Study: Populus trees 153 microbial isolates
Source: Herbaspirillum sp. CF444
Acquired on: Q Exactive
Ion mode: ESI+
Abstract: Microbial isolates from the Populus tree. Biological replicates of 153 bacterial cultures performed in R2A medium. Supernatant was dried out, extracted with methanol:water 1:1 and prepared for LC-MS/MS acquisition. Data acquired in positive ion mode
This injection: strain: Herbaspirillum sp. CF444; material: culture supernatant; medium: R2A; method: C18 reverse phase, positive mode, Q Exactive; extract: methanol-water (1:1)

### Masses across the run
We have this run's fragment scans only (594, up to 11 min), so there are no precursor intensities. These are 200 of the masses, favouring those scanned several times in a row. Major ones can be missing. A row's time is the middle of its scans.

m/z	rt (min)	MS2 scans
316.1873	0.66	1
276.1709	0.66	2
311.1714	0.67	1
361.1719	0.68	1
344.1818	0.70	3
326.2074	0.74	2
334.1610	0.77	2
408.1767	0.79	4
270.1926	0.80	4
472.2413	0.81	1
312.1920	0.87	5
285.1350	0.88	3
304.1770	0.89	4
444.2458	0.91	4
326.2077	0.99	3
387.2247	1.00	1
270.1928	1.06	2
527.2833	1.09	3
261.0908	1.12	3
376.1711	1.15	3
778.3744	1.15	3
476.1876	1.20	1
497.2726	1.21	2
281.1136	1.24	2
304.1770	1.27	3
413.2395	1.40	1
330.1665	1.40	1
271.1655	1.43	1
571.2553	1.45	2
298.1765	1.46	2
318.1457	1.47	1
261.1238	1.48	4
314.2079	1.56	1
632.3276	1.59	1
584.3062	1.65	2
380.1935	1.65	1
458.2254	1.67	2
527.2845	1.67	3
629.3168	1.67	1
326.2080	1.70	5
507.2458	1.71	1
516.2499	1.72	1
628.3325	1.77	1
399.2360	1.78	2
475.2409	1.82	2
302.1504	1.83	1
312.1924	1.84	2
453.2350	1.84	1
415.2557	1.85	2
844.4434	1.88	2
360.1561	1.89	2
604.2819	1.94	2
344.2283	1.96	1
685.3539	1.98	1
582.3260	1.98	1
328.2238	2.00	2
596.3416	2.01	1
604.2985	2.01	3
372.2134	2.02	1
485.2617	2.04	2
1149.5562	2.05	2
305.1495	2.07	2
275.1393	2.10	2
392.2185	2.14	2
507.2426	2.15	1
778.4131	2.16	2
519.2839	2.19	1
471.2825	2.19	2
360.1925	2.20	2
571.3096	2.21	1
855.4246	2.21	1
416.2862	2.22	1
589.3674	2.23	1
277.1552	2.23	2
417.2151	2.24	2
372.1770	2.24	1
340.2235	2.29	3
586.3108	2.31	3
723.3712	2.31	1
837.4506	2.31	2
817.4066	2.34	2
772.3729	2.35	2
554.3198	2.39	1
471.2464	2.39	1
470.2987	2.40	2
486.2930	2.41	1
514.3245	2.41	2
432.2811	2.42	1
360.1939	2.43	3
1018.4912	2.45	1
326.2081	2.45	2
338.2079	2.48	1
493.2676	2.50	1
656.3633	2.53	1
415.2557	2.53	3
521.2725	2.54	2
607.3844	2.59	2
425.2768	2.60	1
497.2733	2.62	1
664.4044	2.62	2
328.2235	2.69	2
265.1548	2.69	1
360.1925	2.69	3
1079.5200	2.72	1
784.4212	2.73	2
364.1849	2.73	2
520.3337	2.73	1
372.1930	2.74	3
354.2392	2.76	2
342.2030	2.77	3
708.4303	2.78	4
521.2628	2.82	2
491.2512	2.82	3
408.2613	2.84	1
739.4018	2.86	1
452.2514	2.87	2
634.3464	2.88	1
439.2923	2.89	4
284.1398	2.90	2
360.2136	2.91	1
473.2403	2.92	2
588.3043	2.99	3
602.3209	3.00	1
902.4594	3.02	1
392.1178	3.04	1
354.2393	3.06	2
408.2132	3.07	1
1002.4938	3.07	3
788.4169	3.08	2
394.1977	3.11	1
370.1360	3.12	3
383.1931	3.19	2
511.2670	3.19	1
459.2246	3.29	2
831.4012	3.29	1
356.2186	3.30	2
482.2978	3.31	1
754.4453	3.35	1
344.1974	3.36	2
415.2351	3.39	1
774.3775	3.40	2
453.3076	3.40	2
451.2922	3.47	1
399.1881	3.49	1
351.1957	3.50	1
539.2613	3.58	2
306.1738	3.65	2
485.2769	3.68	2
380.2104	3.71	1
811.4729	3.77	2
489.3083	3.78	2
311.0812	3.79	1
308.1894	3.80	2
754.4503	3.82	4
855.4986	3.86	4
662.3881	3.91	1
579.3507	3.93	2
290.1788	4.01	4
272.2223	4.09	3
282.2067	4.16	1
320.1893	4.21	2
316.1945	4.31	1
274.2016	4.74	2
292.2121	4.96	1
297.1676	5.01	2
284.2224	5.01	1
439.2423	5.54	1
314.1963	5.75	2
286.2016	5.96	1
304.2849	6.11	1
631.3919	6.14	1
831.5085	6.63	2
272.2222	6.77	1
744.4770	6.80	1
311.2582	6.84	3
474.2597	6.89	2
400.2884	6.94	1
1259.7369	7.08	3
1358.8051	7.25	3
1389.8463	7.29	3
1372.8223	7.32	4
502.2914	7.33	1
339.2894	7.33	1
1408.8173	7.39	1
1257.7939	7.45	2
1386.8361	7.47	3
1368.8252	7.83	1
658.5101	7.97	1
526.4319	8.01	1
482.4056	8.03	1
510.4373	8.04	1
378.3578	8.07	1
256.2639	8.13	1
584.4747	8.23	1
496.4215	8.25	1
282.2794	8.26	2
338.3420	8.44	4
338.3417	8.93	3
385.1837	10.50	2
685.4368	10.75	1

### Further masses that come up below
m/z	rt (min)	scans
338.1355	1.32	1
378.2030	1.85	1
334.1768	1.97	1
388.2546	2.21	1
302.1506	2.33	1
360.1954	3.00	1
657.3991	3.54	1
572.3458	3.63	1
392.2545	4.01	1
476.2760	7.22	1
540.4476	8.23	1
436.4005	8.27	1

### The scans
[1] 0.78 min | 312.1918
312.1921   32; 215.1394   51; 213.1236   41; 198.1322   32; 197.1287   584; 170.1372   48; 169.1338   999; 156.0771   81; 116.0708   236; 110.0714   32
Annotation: [M+H]+ of C15H25N3O4; a weak lead is Pro-Val-Pro, CC(C)C(NC(=O)C1CCCN1)C(=O)N1CCCC1C(=O)O or something close to it. Likely class: Carboxylic acids and derivatives.
Candidates for C15H25N3O4 [M+H]+, with the chance of each: Pro-Val-Pro, CC(C)C(NC(=O)C1CCCN1)C(=O)N1CCCC1C(=O)O (0.42); Val-pro-pro, CC(C)C(N)C(=O)N1CCCC1C(=O)N1CCCC1C(=O)O (0.11); not listed (0.47)

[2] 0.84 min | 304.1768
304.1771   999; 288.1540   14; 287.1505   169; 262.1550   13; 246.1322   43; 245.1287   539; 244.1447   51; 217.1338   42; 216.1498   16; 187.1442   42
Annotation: [M+H]+ of C15H21N5O2; a weak lead is N=C(N)NCCCC1NC(=O)C(Cc2ccccc2)NC1=O or something close to it. Likely class: Carboxylic acids and derivatives.

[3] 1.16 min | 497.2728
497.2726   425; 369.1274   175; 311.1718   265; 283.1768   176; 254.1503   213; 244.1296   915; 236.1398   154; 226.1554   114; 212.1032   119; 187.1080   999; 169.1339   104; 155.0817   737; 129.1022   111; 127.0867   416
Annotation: Likely CC(NC(=O)C1CCCN1C(=O)CNC(=O)C(NC(=O)C1CCCN1C(=O)CN)C(C)C)C(=O)O or a close isomer (C22H36N6O7, [M+H]+). Likely class: Polypeptides.

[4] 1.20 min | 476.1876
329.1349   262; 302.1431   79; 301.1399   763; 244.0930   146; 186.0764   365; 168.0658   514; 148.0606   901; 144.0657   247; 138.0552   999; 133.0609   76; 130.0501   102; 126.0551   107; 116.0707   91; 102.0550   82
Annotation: Formula C19H29N3O11, ion [M+H]+. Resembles (anNAM)-Ae (CC(=O)NC1C2OCC(O2)C(O)C1OC(C)C(=O)NC(C)C(=O)NC(CCC(=O)O)C(=O)O) but not peak for peak; possibly an isomer. Compound class: Organic acids and derivatives / Carboxylic acids and derivatives.

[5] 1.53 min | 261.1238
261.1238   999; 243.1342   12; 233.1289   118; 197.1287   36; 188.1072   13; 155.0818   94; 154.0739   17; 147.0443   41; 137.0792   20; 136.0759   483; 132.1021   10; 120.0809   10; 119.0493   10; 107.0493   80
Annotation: [M+H]+ of C14H16N2O3. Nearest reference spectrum cyclo(tyrosyl-prolyl), O=C1C(Cc2ccc(O)cc2)N=C(O)C2CCCN12; the fit is partial, so an isomer is as likely. (Carboxylic acids and derivatives)

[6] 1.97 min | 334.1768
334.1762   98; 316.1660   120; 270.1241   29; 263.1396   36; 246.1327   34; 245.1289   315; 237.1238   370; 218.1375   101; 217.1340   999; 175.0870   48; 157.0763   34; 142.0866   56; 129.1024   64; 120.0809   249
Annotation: [M+H]+ of C17H23N3O4; a weak lead is Pro-Phe-Ala, CC(NC(=O)C(Cc1ccccc1)NC(=O)C1CCCN1)C(=O)O or something close to it. Likely class: Polypeptides.
Candidates for C17H23N3O4 [M+H]+, with the chance of each: Pro-Phe-Ala, CC(NC(=O)C(Cc1ccccc1)NC(=O)C1CCCN1)C(=O)O (0.38); not listed (0.62)

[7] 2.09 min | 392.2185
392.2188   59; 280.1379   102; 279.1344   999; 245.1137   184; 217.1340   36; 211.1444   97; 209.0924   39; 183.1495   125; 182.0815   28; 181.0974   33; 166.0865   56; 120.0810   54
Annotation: [M+H]+ of C20H29N3O5; a weak lead is Ile-Pro-Tyr, CCC(C)C(N)C(=O)N1CCCC1C(=O)NC(Cc1ccc(O)cc1)C(=O)O or something close to it. Likely class: Carboxylic acids and derivatives.
Candidates for C20H29N3O5 [M+H]+, with the chance of each: Ile-Pro-Tyr, CCC(C)C(N)C(=O)N1CCCC1C(=O)NC(Cc1ccc(O)cc1)C(=O)O (0.16); Leu-Pro-Tyr, CC(C)CC(N)C(=O)N1CCCC1C(=O)NC(Cc1ccc(O)cc1)C(=O)O (0.11); not listed (0.73)

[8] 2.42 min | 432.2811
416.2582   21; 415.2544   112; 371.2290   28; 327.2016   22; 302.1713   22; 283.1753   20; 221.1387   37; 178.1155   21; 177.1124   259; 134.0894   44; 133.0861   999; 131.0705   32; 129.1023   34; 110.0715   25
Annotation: Best structure, with high confidence: Nonaethylene glycol, OCCOCCOCCOCCOCCOCCOCCOCCOCCO (C18H38O10, [M+NH4]+). Likely class: Organooxygen compounds.
Candidates for C18H38O10 [M+NH4]+, with the chance of each: Nonaethylene glycol, OCCOCCOCCOCCOCCOCCOCCOCCOCCO (0.91); not listed (0.09)

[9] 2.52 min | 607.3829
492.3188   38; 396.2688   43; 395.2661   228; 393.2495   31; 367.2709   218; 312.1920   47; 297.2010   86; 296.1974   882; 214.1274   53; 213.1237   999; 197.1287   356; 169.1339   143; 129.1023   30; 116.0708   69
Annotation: [M+H]+ of C30H50N6O7; a weak lead is CC(C)C(NC(=O)C1CCCN1)C(=O)NC(C(=O)NC(C(=O)N1CCCC1C(=O)N1CCCC1C(=O)O)C(C)C)C(C)C or something close to it. Likely class: Polypeptides.

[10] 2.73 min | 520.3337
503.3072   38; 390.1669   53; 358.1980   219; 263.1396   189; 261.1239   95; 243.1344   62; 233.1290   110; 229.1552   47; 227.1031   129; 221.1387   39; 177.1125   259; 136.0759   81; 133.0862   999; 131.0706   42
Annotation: Likely undecaethylene glycol, OCCOCCOCCOCCOCCOCCOCCOCCOCCOCCOCCO or a close isomer (C22H46O12, [M+NH4]+). Likely class: Organooxygen compounds.
Candidates for C22H46O12 [M+NH4]+, with the chance of each: undecaethylene glycol, OCCOCCOCCOCCOCCOCCOCCOCCOCCOCCOCCO (0.39); not listed (0.61)

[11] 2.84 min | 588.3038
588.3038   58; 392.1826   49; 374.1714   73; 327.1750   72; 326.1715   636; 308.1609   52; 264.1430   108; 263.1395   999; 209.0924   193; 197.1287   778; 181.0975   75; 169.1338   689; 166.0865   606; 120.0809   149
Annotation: Likely CC(C)C(NC(=O)C1CCCN1)C(=O)NC(CCC(=O)O)C(=O)N1CCCC1C(=O)NC(Cc1ccccc1)C(=O)O or a close isomer (C29H41N5O8, [M+H]+). Likely class: Polypeptides.

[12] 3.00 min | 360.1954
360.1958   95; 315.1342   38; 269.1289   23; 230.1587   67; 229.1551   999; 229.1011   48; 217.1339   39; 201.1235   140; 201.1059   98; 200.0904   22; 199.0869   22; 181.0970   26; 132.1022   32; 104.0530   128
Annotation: [M+H]+ of C16H29N3O4S; a weak lead is Met-Pro-Ile, CCC(C)C(NC(=O)C1CCCN1C(=O)C(N)CCSC)C(=O)O or something close to it.

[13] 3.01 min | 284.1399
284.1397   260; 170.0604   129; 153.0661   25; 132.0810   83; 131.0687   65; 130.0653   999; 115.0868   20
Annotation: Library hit: cyclo(L-Trp-L-Pro); C16H17N3O2; [M+H]+; O=C1NC(Cc2c[nH]c3ccccc23)C(=O)N2CCCC12. Belongs to Carboxylic acids and derivatives.

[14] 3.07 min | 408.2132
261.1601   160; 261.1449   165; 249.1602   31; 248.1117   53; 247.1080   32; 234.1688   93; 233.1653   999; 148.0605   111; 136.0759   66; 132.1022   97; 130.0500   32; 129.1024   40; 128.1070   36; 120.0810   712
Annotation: [M+H]+ of C20H29N3O6; a weak lead is Phe-Leu-Glu, CC(C)CC(NC(=O)C(N)Cc1ccccc1)C(=O)NC(CCC(=O)O)C(=O)O or something close to it. Likely class: Polypeptides.
Candidates for C20H29N3O6 [M+H]+, with the chance of each: Phe-Leu-Glu, CC(C)CC(NC(=O)C(N)Cc1ccccc1)C(=O)NC(CCC(=O)O)C(=O)O (0.15); Phe-Ile-Glu, CCC(C)C(NC(=O)C(N)Cc1ccccc1)C(=O)NC(CCC(=O)O)C(=O)O (0.11); Ile-Phe-Glu, CCC(C)C(N)C(=O)NC(Cc1ccccc1)C(=O)NC(CCC(=O)O)C(=O)O (0.03); not listed (0.71)

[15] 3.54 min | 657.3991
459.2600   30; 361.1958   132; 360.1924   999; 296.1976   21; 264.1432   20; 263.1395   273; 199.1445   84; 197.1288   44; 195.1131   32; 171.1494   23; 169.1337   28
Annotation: Likely CC(C)C(N)C(=O)NC(C(=O)NC(C(=O)N1CCCC1C(=O)N1CCCC1C(=O)NC(Cc1ccccc1)C(=O)O)C(C)C)C(C)C or a close isomer (C34H52N6O7, [M+H]+). Likely class: Polypeptides.

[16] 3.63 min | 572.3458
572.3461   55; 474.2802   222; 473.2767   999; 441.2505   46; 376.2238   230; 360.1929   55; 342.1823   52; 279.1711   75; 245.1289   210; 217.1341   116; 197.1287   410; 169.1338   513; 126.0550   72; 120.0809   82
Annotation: [M+H]+ of C30H45N5O6; a weak lead is CC(C)CC(NC(=O)C(Cc1ccccc1)NC(=O)C1CCCN1C(=O)C1CCCN1C(=O)C(N)C(C)C)C(=O)O or something close to it. Likely class: Polypeptides.

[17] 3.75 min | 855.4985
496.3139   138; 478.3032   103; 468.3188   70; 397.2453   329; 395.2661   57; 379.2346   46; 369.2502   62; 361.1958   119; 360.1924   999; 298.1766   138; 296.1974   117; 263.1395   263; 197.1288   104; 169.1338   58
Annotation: [M+H]+ of C43H66N8O10; a weak lead is CC(C)C(NC(=O)C(NC(=O)C1CCCN1C(=O)C(N)C(C)O)C(C)C)C(=O)NC(C(=O)N1CCCC1C(=O)N1CCCC1C(=O)NC(Cc1ccccc1)C(=O)O)C(C)C or something close to it. Likely class: Polypeptides.

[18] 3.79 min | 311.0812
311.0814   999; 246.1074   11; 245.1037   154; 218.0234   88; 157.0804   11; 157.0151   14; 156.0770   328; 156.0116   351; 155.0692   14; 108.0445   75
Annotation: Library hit: Sulfadimethoxine; C12H14N4O4S; [M+H]+; COc1cc(NS(=O)(=O)c2ccc(N)cc2)nc(OC)n1. Isomers are not excluded. Compound class: Benzenoids / Benzene and substituted derivatives.

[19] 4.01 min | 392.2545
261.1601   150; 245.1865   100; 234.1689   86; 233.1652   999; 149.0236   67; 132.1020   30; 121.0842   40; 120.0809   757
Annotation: [M+H]+ of C21H33N3O4; a weak lead is Phe-Leu-Leu, CC(C)CC(NC(=O)C(CC(C)C)NC(=O)C(N)Cc1ccccc1)C(=O)O or something close to it. Likely class: Polypeptides.
Candidates for C21H33N3O4 [M+H]+, with the chance of each: Phe-Leu-Leu, CC(C)CC(NC(=O)C(CC(C)C)NC(=O)C(N)Cc1ccccc1)C(=O)O (0.34); Phe-Leu-Ile, CCC(C)C(NC(=O)C(CC(C)C)NC(=O)C(N)Cc1ccccc1)C(=O)O (0.14); Phe-Ile-Leu, CCC(C)C(NC(=O)C(N)Cc1ccccc1)C(=O)NC(CC(C)C)C(=O)O (0.08); Phe-Ile-Ile, CCC(C)C(NC(=O)C(NC(=O)C(N)Cc1ccccc1)C(C)CC)C(=O)O (0.05); not listed (0.39)

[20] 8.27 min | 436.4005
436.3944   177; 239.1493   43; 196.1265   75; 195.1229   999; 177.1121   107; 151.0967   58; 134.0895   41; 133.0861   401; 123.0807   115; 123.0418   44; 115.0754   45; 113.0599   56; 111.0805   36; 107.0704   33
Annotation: [M+NH4]+ of C24H50O5; a weak lead is 2-[2-[2-(2-hexadecoxyethoxy)ethoxy]ethoxy]ethanol, CCCCCCCCCCCCCCCCOCCOCCOCCOCCO or something close to it. Likely class: Organooxygen compounds.

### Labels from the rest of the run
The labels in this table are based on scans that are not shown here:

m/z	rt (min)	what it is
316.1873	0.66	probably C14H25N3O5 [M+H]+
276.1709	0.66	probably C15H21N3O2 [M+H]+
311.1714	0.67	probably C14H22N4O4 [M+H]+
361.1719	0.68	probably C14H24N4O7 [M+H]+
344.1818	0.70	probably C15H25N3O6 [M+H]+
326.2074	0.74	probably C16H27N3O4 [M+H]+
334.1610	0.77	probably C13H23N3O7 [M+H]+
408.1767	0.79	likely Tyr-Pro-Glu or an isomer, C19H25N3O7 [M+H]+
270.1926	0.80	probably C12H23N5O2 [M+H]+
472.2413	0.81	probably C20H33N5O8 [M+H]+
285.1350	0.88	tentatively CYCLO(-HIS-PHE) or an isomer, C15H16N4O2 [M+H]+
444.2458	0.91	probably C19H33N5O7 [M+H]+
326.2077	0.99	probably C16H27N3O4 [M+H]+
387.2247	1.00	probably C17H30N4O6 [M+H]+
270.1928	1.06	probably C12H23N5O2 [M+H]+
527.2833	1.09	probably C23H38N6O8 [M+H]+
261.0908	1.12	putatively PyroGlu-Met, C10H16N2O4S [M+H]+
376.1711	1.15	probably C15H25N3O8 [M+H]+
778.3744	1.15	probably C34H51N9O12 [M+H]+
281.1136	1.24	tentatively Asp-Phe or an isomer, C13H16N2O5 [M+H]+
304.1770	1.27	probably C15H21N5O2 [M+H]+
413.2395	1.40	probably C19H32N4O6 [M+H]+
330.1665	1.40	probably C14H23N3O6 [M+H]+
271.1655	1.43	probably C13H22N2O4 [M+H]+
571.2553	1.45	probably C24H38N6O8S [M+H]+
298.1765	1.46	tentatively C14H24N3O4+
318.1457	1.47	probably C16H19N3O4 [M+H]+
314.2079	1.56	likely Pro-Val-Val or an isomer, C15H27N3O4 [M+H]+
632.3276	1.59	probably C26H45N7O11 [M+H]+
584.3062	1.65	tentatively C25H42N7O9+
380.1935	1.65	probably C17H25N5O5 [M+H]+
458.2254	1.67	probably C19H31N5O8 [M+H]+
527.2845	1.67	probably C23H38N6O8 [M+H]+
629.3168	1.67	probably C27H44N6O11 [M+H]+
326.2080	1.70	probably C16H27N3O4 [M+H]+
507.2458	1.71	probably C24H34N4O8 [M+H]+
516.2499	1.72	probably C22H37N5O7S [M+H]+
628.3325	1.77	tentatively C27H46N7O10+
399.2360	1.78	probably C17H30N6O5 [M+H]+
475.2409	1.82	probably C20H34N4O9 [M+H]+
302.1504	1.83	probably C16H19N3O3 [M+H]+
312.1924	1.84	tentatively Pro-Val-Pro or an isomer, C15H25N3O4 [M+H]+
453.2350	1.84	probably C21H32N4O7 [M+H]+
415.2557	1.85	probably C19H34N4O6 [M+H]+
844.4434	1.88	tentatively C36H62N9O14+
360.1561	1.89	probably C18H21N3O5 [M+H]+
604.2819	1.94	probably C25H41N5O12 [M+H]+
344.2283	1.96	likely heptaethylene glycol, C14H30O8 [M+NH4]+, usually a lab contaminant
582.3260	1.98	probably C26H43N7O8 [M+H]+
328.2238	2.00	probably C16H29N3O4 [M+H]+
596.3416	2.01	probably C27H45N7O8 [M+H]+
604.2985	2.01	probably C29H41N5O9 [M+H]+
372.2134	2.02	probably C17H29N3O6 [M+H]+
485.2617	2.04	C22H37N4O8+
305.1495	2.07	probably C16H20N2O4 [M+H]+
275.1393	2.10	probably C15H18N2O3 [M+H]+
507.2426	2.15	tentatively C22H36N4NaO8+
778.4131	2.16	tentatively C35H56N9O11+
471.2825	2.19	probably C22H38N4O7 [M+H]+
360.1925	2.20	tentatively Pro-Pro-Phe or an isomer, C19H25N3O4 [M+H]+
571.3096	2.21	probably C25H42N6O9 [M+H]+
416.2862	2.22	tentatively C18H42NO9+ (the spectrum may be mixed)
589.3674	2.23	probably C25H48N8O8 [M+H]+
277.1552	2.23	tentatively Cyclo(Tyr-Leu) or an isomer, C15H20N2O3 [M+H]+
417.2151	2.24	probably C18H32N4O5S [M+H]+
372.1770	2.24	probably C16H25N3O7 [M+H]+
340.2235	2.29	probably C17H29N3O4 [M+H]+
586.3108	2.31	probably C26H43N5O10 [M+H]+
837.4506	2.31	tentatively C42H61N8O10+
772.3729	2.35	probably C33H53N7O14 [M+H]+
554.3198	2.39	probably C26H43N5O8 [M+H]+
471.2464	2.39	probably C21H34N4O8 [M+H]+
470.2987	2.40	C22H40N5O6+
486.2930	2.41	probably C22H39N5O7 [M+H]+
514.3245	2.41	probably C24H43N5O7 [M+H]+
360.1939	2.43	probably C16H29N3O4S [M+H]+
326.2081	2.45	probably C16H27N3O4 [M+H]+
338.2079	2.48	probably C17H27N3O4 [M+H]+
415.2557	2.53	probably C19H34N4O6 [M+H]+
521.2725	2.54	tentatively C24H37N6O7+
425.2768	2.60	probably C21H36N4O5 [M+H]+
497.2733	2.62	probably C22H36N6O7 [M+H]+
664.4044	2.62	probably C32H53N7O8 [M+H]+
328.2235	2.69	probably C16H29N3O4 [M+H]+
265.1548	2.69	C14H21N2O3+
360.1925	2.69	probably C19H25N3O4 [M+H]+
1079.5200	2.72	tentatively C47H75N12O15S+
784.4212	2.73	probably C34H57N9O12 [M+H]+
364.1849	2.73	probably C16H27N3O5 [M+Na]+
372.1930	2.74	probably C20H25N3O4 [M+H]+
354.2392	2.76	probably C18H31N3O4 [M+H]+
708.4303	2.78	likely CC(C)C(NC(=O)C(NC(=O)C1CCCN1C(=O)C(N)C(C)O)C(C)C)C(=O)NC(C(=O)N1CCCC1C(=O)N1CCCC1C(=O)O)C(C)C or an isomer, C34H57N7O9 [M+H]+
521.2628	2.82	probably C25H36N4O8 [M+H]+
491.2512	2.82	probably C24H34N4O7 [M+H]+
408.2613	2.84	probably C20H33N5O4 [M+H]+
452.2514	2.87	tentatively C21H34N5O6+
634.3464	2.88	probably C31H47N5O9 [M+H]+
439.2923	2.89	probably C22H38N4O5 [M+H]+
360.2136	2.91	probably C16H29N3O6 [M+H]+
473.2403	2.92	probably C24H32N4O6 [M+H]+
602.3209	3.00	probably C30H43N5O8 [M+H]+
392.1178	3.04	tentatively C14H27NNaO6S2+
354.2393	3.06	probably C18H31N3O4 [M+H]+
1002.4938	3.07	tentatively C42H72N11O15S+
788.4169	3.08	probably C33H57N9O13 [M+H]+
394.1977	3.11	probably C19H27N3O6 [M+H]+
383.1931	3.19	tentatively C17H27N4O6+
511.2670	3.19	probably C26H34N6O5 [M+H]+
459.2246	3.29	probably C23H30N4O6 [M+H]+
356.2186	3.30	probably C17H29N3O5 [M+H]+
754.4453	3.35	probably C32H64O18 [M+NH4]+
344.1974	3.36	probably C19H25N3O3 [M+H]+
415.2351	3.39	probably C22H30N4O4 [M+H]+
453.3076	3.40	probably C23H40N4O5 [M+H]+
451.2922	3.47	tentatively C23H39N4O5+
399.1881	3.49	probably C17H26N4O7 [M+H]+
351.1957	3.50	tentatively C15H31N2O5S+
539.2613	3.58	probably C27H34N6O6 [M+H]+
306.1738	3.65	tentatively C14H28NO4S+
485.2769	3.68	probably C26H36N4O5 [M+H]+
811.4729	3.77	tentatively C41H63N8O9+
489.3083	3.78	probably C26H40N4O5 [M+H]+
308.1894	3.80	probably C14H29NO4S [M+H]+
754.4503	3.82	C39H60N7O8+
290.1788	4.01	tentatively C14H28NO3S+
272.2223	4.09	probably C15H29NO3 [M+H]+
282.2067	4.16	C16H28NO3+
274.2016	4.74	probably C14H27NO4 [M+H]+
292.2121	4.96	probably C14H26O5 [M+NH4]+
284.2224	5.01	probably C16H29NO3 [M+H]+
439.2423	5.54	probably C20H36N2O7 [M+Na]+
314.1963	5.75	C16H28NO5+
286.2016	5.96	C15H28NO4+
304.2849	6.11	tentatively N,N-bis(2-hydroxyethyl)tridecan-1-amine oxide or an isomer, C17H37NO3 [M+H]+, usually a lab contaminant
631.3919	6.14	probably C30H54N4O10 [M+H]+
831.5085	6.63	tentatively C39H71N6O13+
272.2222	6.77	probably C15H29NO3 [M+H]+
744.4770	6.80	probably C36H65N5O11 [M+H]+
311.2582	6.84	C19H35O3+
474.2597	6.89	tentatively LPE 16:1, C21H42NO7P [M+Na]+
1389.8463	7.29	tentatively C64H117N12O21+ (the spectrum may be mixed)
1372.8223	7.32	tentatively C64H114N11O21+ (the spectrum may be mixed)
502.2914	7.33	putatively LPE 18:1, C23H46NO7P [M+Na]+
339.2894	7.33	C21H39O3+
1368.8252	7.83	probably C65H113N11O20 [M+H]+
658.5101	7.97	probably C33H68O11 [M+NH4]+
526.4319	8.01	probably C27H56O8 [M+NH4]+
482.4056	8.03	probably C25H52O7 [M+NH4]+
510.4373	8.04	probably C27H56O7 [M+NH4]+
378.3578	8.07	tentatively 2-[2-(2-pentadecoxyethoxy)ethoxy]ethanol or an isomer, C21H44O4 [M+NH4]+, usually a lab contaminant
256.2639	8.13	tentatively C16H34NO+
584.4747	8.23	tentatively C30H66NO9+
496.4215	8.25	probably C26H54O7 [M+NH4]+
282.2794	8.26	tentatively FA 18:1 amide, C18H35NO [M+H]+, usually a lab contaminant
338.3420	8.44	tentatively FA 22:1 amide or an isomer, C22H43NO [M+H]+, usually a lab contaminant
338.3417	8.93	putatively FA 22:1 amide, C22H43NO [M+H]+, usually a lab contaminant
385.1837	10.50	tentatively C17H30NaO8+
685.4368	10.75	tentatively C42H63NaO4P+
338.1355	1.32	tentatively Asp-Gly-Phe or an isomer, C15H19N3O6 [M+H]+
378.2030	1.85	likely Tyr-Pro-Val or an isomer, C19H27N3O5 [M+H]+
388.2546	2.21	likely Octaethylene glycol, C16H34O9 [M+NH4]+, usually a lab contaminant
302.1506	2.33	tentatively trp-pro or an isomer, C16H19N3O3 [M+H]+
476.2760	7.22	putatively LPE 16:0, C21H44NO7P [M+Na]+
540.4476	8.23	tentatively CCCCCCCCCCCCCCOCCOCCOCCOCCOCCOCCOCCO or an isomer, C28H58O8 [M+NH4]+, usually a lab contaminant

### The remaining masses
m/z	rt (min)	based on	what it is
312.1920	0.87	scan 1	tentatively Pro-Val-Pro or an isomer, C15H25N3O4 [M+H]+
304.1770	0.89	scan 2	tentatively N=C(N)NCCCC1NC(=O)C(Cc2ccccc2)NC1=O or an isomer, C15H21N5O2 [M+H]+
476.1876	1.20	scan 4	tentatively (anNAM)-Ae or an isomer, C19H29N3O11 [M+H]+
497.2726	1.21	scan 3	likely CC(NC(=O)C1CCCN1C(=O)CNC(=O)C(NC(=O)C1CCCN1C(=O)CN)C(C)C)C(=O)O or an isomer, C22H36N6O7 [M+H]+
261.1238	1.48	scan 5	tentatively cyclo(tyrosyl-prolyl) or an isomer, C14H16N2O3 [M+H]+
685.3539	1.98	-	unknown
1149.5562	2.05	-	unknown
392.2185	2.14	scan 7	tentatively Ile-Pro-Tyr or an isomer, C20H29N3O5 [M+H]+
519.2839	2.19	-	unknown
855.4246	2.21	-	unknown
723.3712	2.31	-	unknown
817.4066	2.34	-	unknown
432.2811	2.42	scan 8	Nonaethylene glycol, C18H38O10 [M+NH4]+, usually a lab contaminant
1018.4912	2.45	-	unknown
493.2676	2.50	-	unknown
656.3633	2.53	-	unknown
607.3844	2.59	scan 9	tentatively CC(C)C(NC(=O)C1CCCN1)C(=O)NC(C(=O)NC(C(=O)N1CCCC1C(=O)N1CCCC1C(=O)O)C(C)C)C(C)C or an isomer, C30H50N6O7 [M+H]+
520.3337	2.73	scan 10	likely undecaethylene glycol or an isomer, C22H46O12 [M+NH4]+, usually a lab contaminant
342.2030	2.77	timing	probably [M+H]+ of the molecule that gives 364.1849 (C16H27N3O5)
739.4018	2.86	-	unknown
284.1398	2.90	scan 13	putatively cyclo(L-Trp-L-Pro), C16H17N3O2 [M+H]+
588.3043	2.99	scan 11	likely CC(C)C(NC(=O)C1CCCN1)C(=O)NC(CCC(=O)O)C(=O)N1CCCC1C(=O)NC(Cc1ccccc1)C(=O)O or an isomer, C29H41N5O8 [M+H]+
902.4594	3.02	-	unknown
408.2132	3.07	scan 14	tentatively Phe-Leu-Glu or an isomer, C20H29N3O6 [M+H]+
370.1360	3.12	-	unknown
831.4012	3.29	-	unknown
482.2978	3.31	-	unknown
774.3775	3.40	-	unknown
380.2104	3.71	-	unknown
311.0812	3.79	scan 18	putatively Sulfadimethoxine, C12H14N4O4S [M+H]+, often an added standard
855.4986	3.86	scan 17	tentatively CC(C)C(NC(=O)C(NC(=O)C1CCCN1C(=O)C(N)C(C)O)C(C)C)C(=O)NC(C(=O)N1CCCC1C(=O)N1CCCC1C(=O)NC(Cc1ccccc1)C(=O)O)C(C)C or an isomer, C43H66N8O10 [M+H]+
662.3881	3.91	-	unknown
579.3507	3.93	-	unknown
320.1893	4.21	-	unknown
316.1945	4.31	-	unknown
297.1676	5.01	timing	probably [M+Na]+ of the molecule that gives 292.2121 (C14H26O5)
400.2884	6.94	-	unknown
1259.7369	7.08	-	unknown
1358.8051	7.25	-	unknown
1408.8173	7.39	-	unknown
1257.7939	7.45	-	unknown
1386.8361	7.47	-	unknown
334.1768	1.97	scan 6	tentatively Pro-Phe-Ala or an isomer, C17H23N3O4 [M+H]+
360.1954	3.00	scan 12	tentatively Met-Pro-Ile or an isomer, C16H29N3O4S [M+H]+
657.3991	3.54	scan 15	likely CC(C)C(N)C(=O)NC(C(=O)NC(C(=O)N1CCCC1C(=O)N1CCCC1C(=O)NC(Cc1ccccc1)C(=O)O)C(C)C)C(C)C or an isomer, C34H52N6O7 [M+H]+
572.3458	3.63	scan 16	tentatively CC(C)CC(NC(=O)C(Cc1ccccc1)NC(=O)C1CCCN1C(=O)C1CCCN1C(=O)C(N)C(C)C)C(=O)O or an isomer, C30H45N5O6 [M+H]+
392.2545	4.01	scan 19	tentatively Phe-Leu-Leu or an isomer, C21H33N3O4 [M+H]+
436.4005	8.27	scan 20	tentatively 2-[2-[2-(2-hexadecoxyethoxy)ethoxy]ethoxy]ethanol or an isomer, C24H50O5 [M+NH4]+, usually a lab contaminant

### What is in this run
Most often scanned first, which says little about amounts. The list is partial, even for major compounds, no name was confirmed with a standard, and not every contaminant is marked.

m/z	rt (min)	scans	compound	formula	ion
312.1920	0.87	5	tentatively Pro-Val-Pro or an isomer	C15H25N3O4	[M+H]+
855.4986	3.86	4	tentatively CC(C)C(NC(=O)C(NC(=O)C1CCCN1C(=O)C(N)C(C)O)C(C)C)C(=O)NC(C(=O)N1CCCC1C(=O)N1CCCC1C(=O)NC(Cc1ccccc1)C(=O)O)C(C)C or an isomer	C43H66N8O10	[M+H]+
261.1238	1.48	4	tentatively cyclo(tyrosyl-prolyl) or an isomer	C14H16N2O3	[M+H]+
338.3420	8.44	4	tentatively FA 22:1 amide or an isomer, usually a lab contaminant	C22H43NO	[M+H]+
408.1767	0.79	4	likely Tyr-Pro-Glu or an isomer	C19H25N3O7	[M+H]+
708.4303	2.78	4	likely CC(C)C(NC(=O)C(NC(=O)C1CCCN1C(=O)C(N)C(C)O)C(C)C)C(=O)NC(C(=O)N1CCCC1C(=O)N1CCCC1C(=O)O)C(C)C or an isomer	C34H57N7O9	[M+H]+
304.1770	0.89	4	tentatively N=C(N)NCCCC1NC(=O)C(Cc2ccccc2)NC1=O or an isomer	C15H21N5O2	[M+H]+
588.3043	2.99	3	likely CC(C)C(NC(=O)C1CCCN1)C(=O)NC(CCC(=O)O)C(=O)N1CCCC1C(=O)NC(Cc1ccccc1)C(=O)O or an isomer	C29H41N5O8	[M+H]+
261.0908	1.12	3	putatively PyroGlu-Met	C10H16N2O4S	[M+H]+
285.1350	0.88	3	tentatively CYCLO(-HIS-PHE) or an isomer	C15H16N4O2	[M+H]+
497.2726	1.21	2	likely CC(NC(=O)C1CCCN1C(=O)CNC(=O)C(NC(=O)C1CCCN1C(=O)CN)C(C)C)C(=O)O or an isomer	C22H36N6O7	[M+H]+
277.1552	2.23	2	tentatively Cyclo(Tyr-Leu) or an isomer	C15H20N2O3	[M+H]+
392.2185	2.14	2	tentatively Ile-Pro-Tyr or an isomer	C20H29N3O5	[M+H]+
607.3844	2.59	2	tentatively CC(C)C(NC(=O)C1CCCN1)C(=O)NC(C(=O)NC(C(=O)N1CCCC1C(=O)N1CCCC1C(=O)O)C(C)C)C(C)C or an isomer	C30H50N6O7	[M+H]+
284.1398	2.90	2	putatively cyclo(L-Trp-L-Pro)	C16H17N3O2	[M+H]+
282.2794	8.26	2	tentatively FA 18:1 amide, usually a lab contaminant	C18H35NO	[M+H]+
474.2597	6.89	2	tentatively LPE 16:1	C21H42NO7P	[M+Na]+
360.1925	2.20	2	tentatively Pro-Pro-Phe or an isomer	C19H25N3O4	[M+H]+
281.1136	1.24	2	tentatively Asp-Phe or an isomer	C13H16N2O5	[M+H]+
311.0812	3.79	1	putatively Sulfadimethoxine, often an added standard	C12H14N4O4S	[M+H]+
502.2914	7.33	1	putatively LPE 18:1	C23H46NO7P	[M+Na]+
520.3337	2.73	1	likely undecaethylene glycol or an isomer, usually a lab contaminant	C22H46O12	[M+NH4]+
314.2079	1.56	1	likely Pro-Val-Val or an isomer	C15H27N3O4	[M+H]+
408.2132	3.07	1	tentatively Phe-Leu-Glu or an isomer	C20H29N3O6	[M+H]+
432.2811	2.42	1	Nonaethylene glycol, usually a lab contaminant	C18H38O10	[M+NH4]+
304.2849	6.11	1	tentatively N,N-bis(2-hydroxyethyl)tridecan-1-amine oxide or an isomer, usually a lab contaminant	C17H37NO3	[M+H]+
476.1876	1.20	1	tentatively (anNAM)-Ae or an isomer	C19H29N3O11	[M+H]+
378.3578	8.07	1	tentatively 2-[2-(2-pentadecoxyethoxy)ethoxy]ethanol or an isomer, usually a lab contaminant	C21H44O4	[M+NH4]+
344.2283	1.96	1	likely heptaethylene glycol, usually a lab contaminant	C14H30O8	[M+NH4]+
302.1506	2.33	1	tentatively trp-pro or an isomer	C16H19N3O3	[M+H]+
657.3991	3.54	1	likely CC(C)C(N)C(=O)NC(C(=O)NC(C(=O)N1CCCC1C(=O)N1CCCC1C(=O)NC(Cc1ccccc1)C(=O)O)C(C)C)C(C)C or an isomer	C34H52N6O7	[M+H]+
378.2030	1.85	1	likely Tyr-Pro-Val or an isomer	C19H27N3O5	[M+H]+
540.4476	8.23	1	tentatively CCCCCCCCCCCCCCOCCOCCOCCOCCOCCOCCOCCO or an isomer, usually a lab contaminant	C28H58O8	[M+NH4]+
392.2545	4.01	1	tentatively Phe-Leu-Leu or an isomer	C21H33N3O4	[M+H]+
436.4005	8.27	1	tentatively 2-[2-[2-(2-hexadecoxyethoxy)ethoxy]ethoxy]ethanol or an isomer, usually a lab contaminant	C24H50O5	[M+NH4]+
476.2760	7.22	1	putatively LPE 16:0	C21H44NO7P	[M+Na]+
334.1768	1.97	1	tentatively Pro-Phe-Ala or an isomer	C17H23N3O4	[M+H]+
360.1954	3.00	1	tentatively Met-Pro-Ile or an isomer	C16H29N3O4S	[M+H]+
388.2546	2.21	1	likely Octaethylene glycol, usually a lab contaminant	C16H34O9	[M+NH4]+
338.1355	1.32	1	tentatively Asp-Gly-Phe or an isomer	C15H19N3O6	[M+H]+
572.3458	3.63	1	tentatively CC(C)CC(NC(=O)C(Cc1ccccc1)NC(=O)C1CCCN1C(=O)C1CCCN1C(=O)C(N)C(C)C)C(=O)O or an isomer	C30H45N5O6	[M+H]+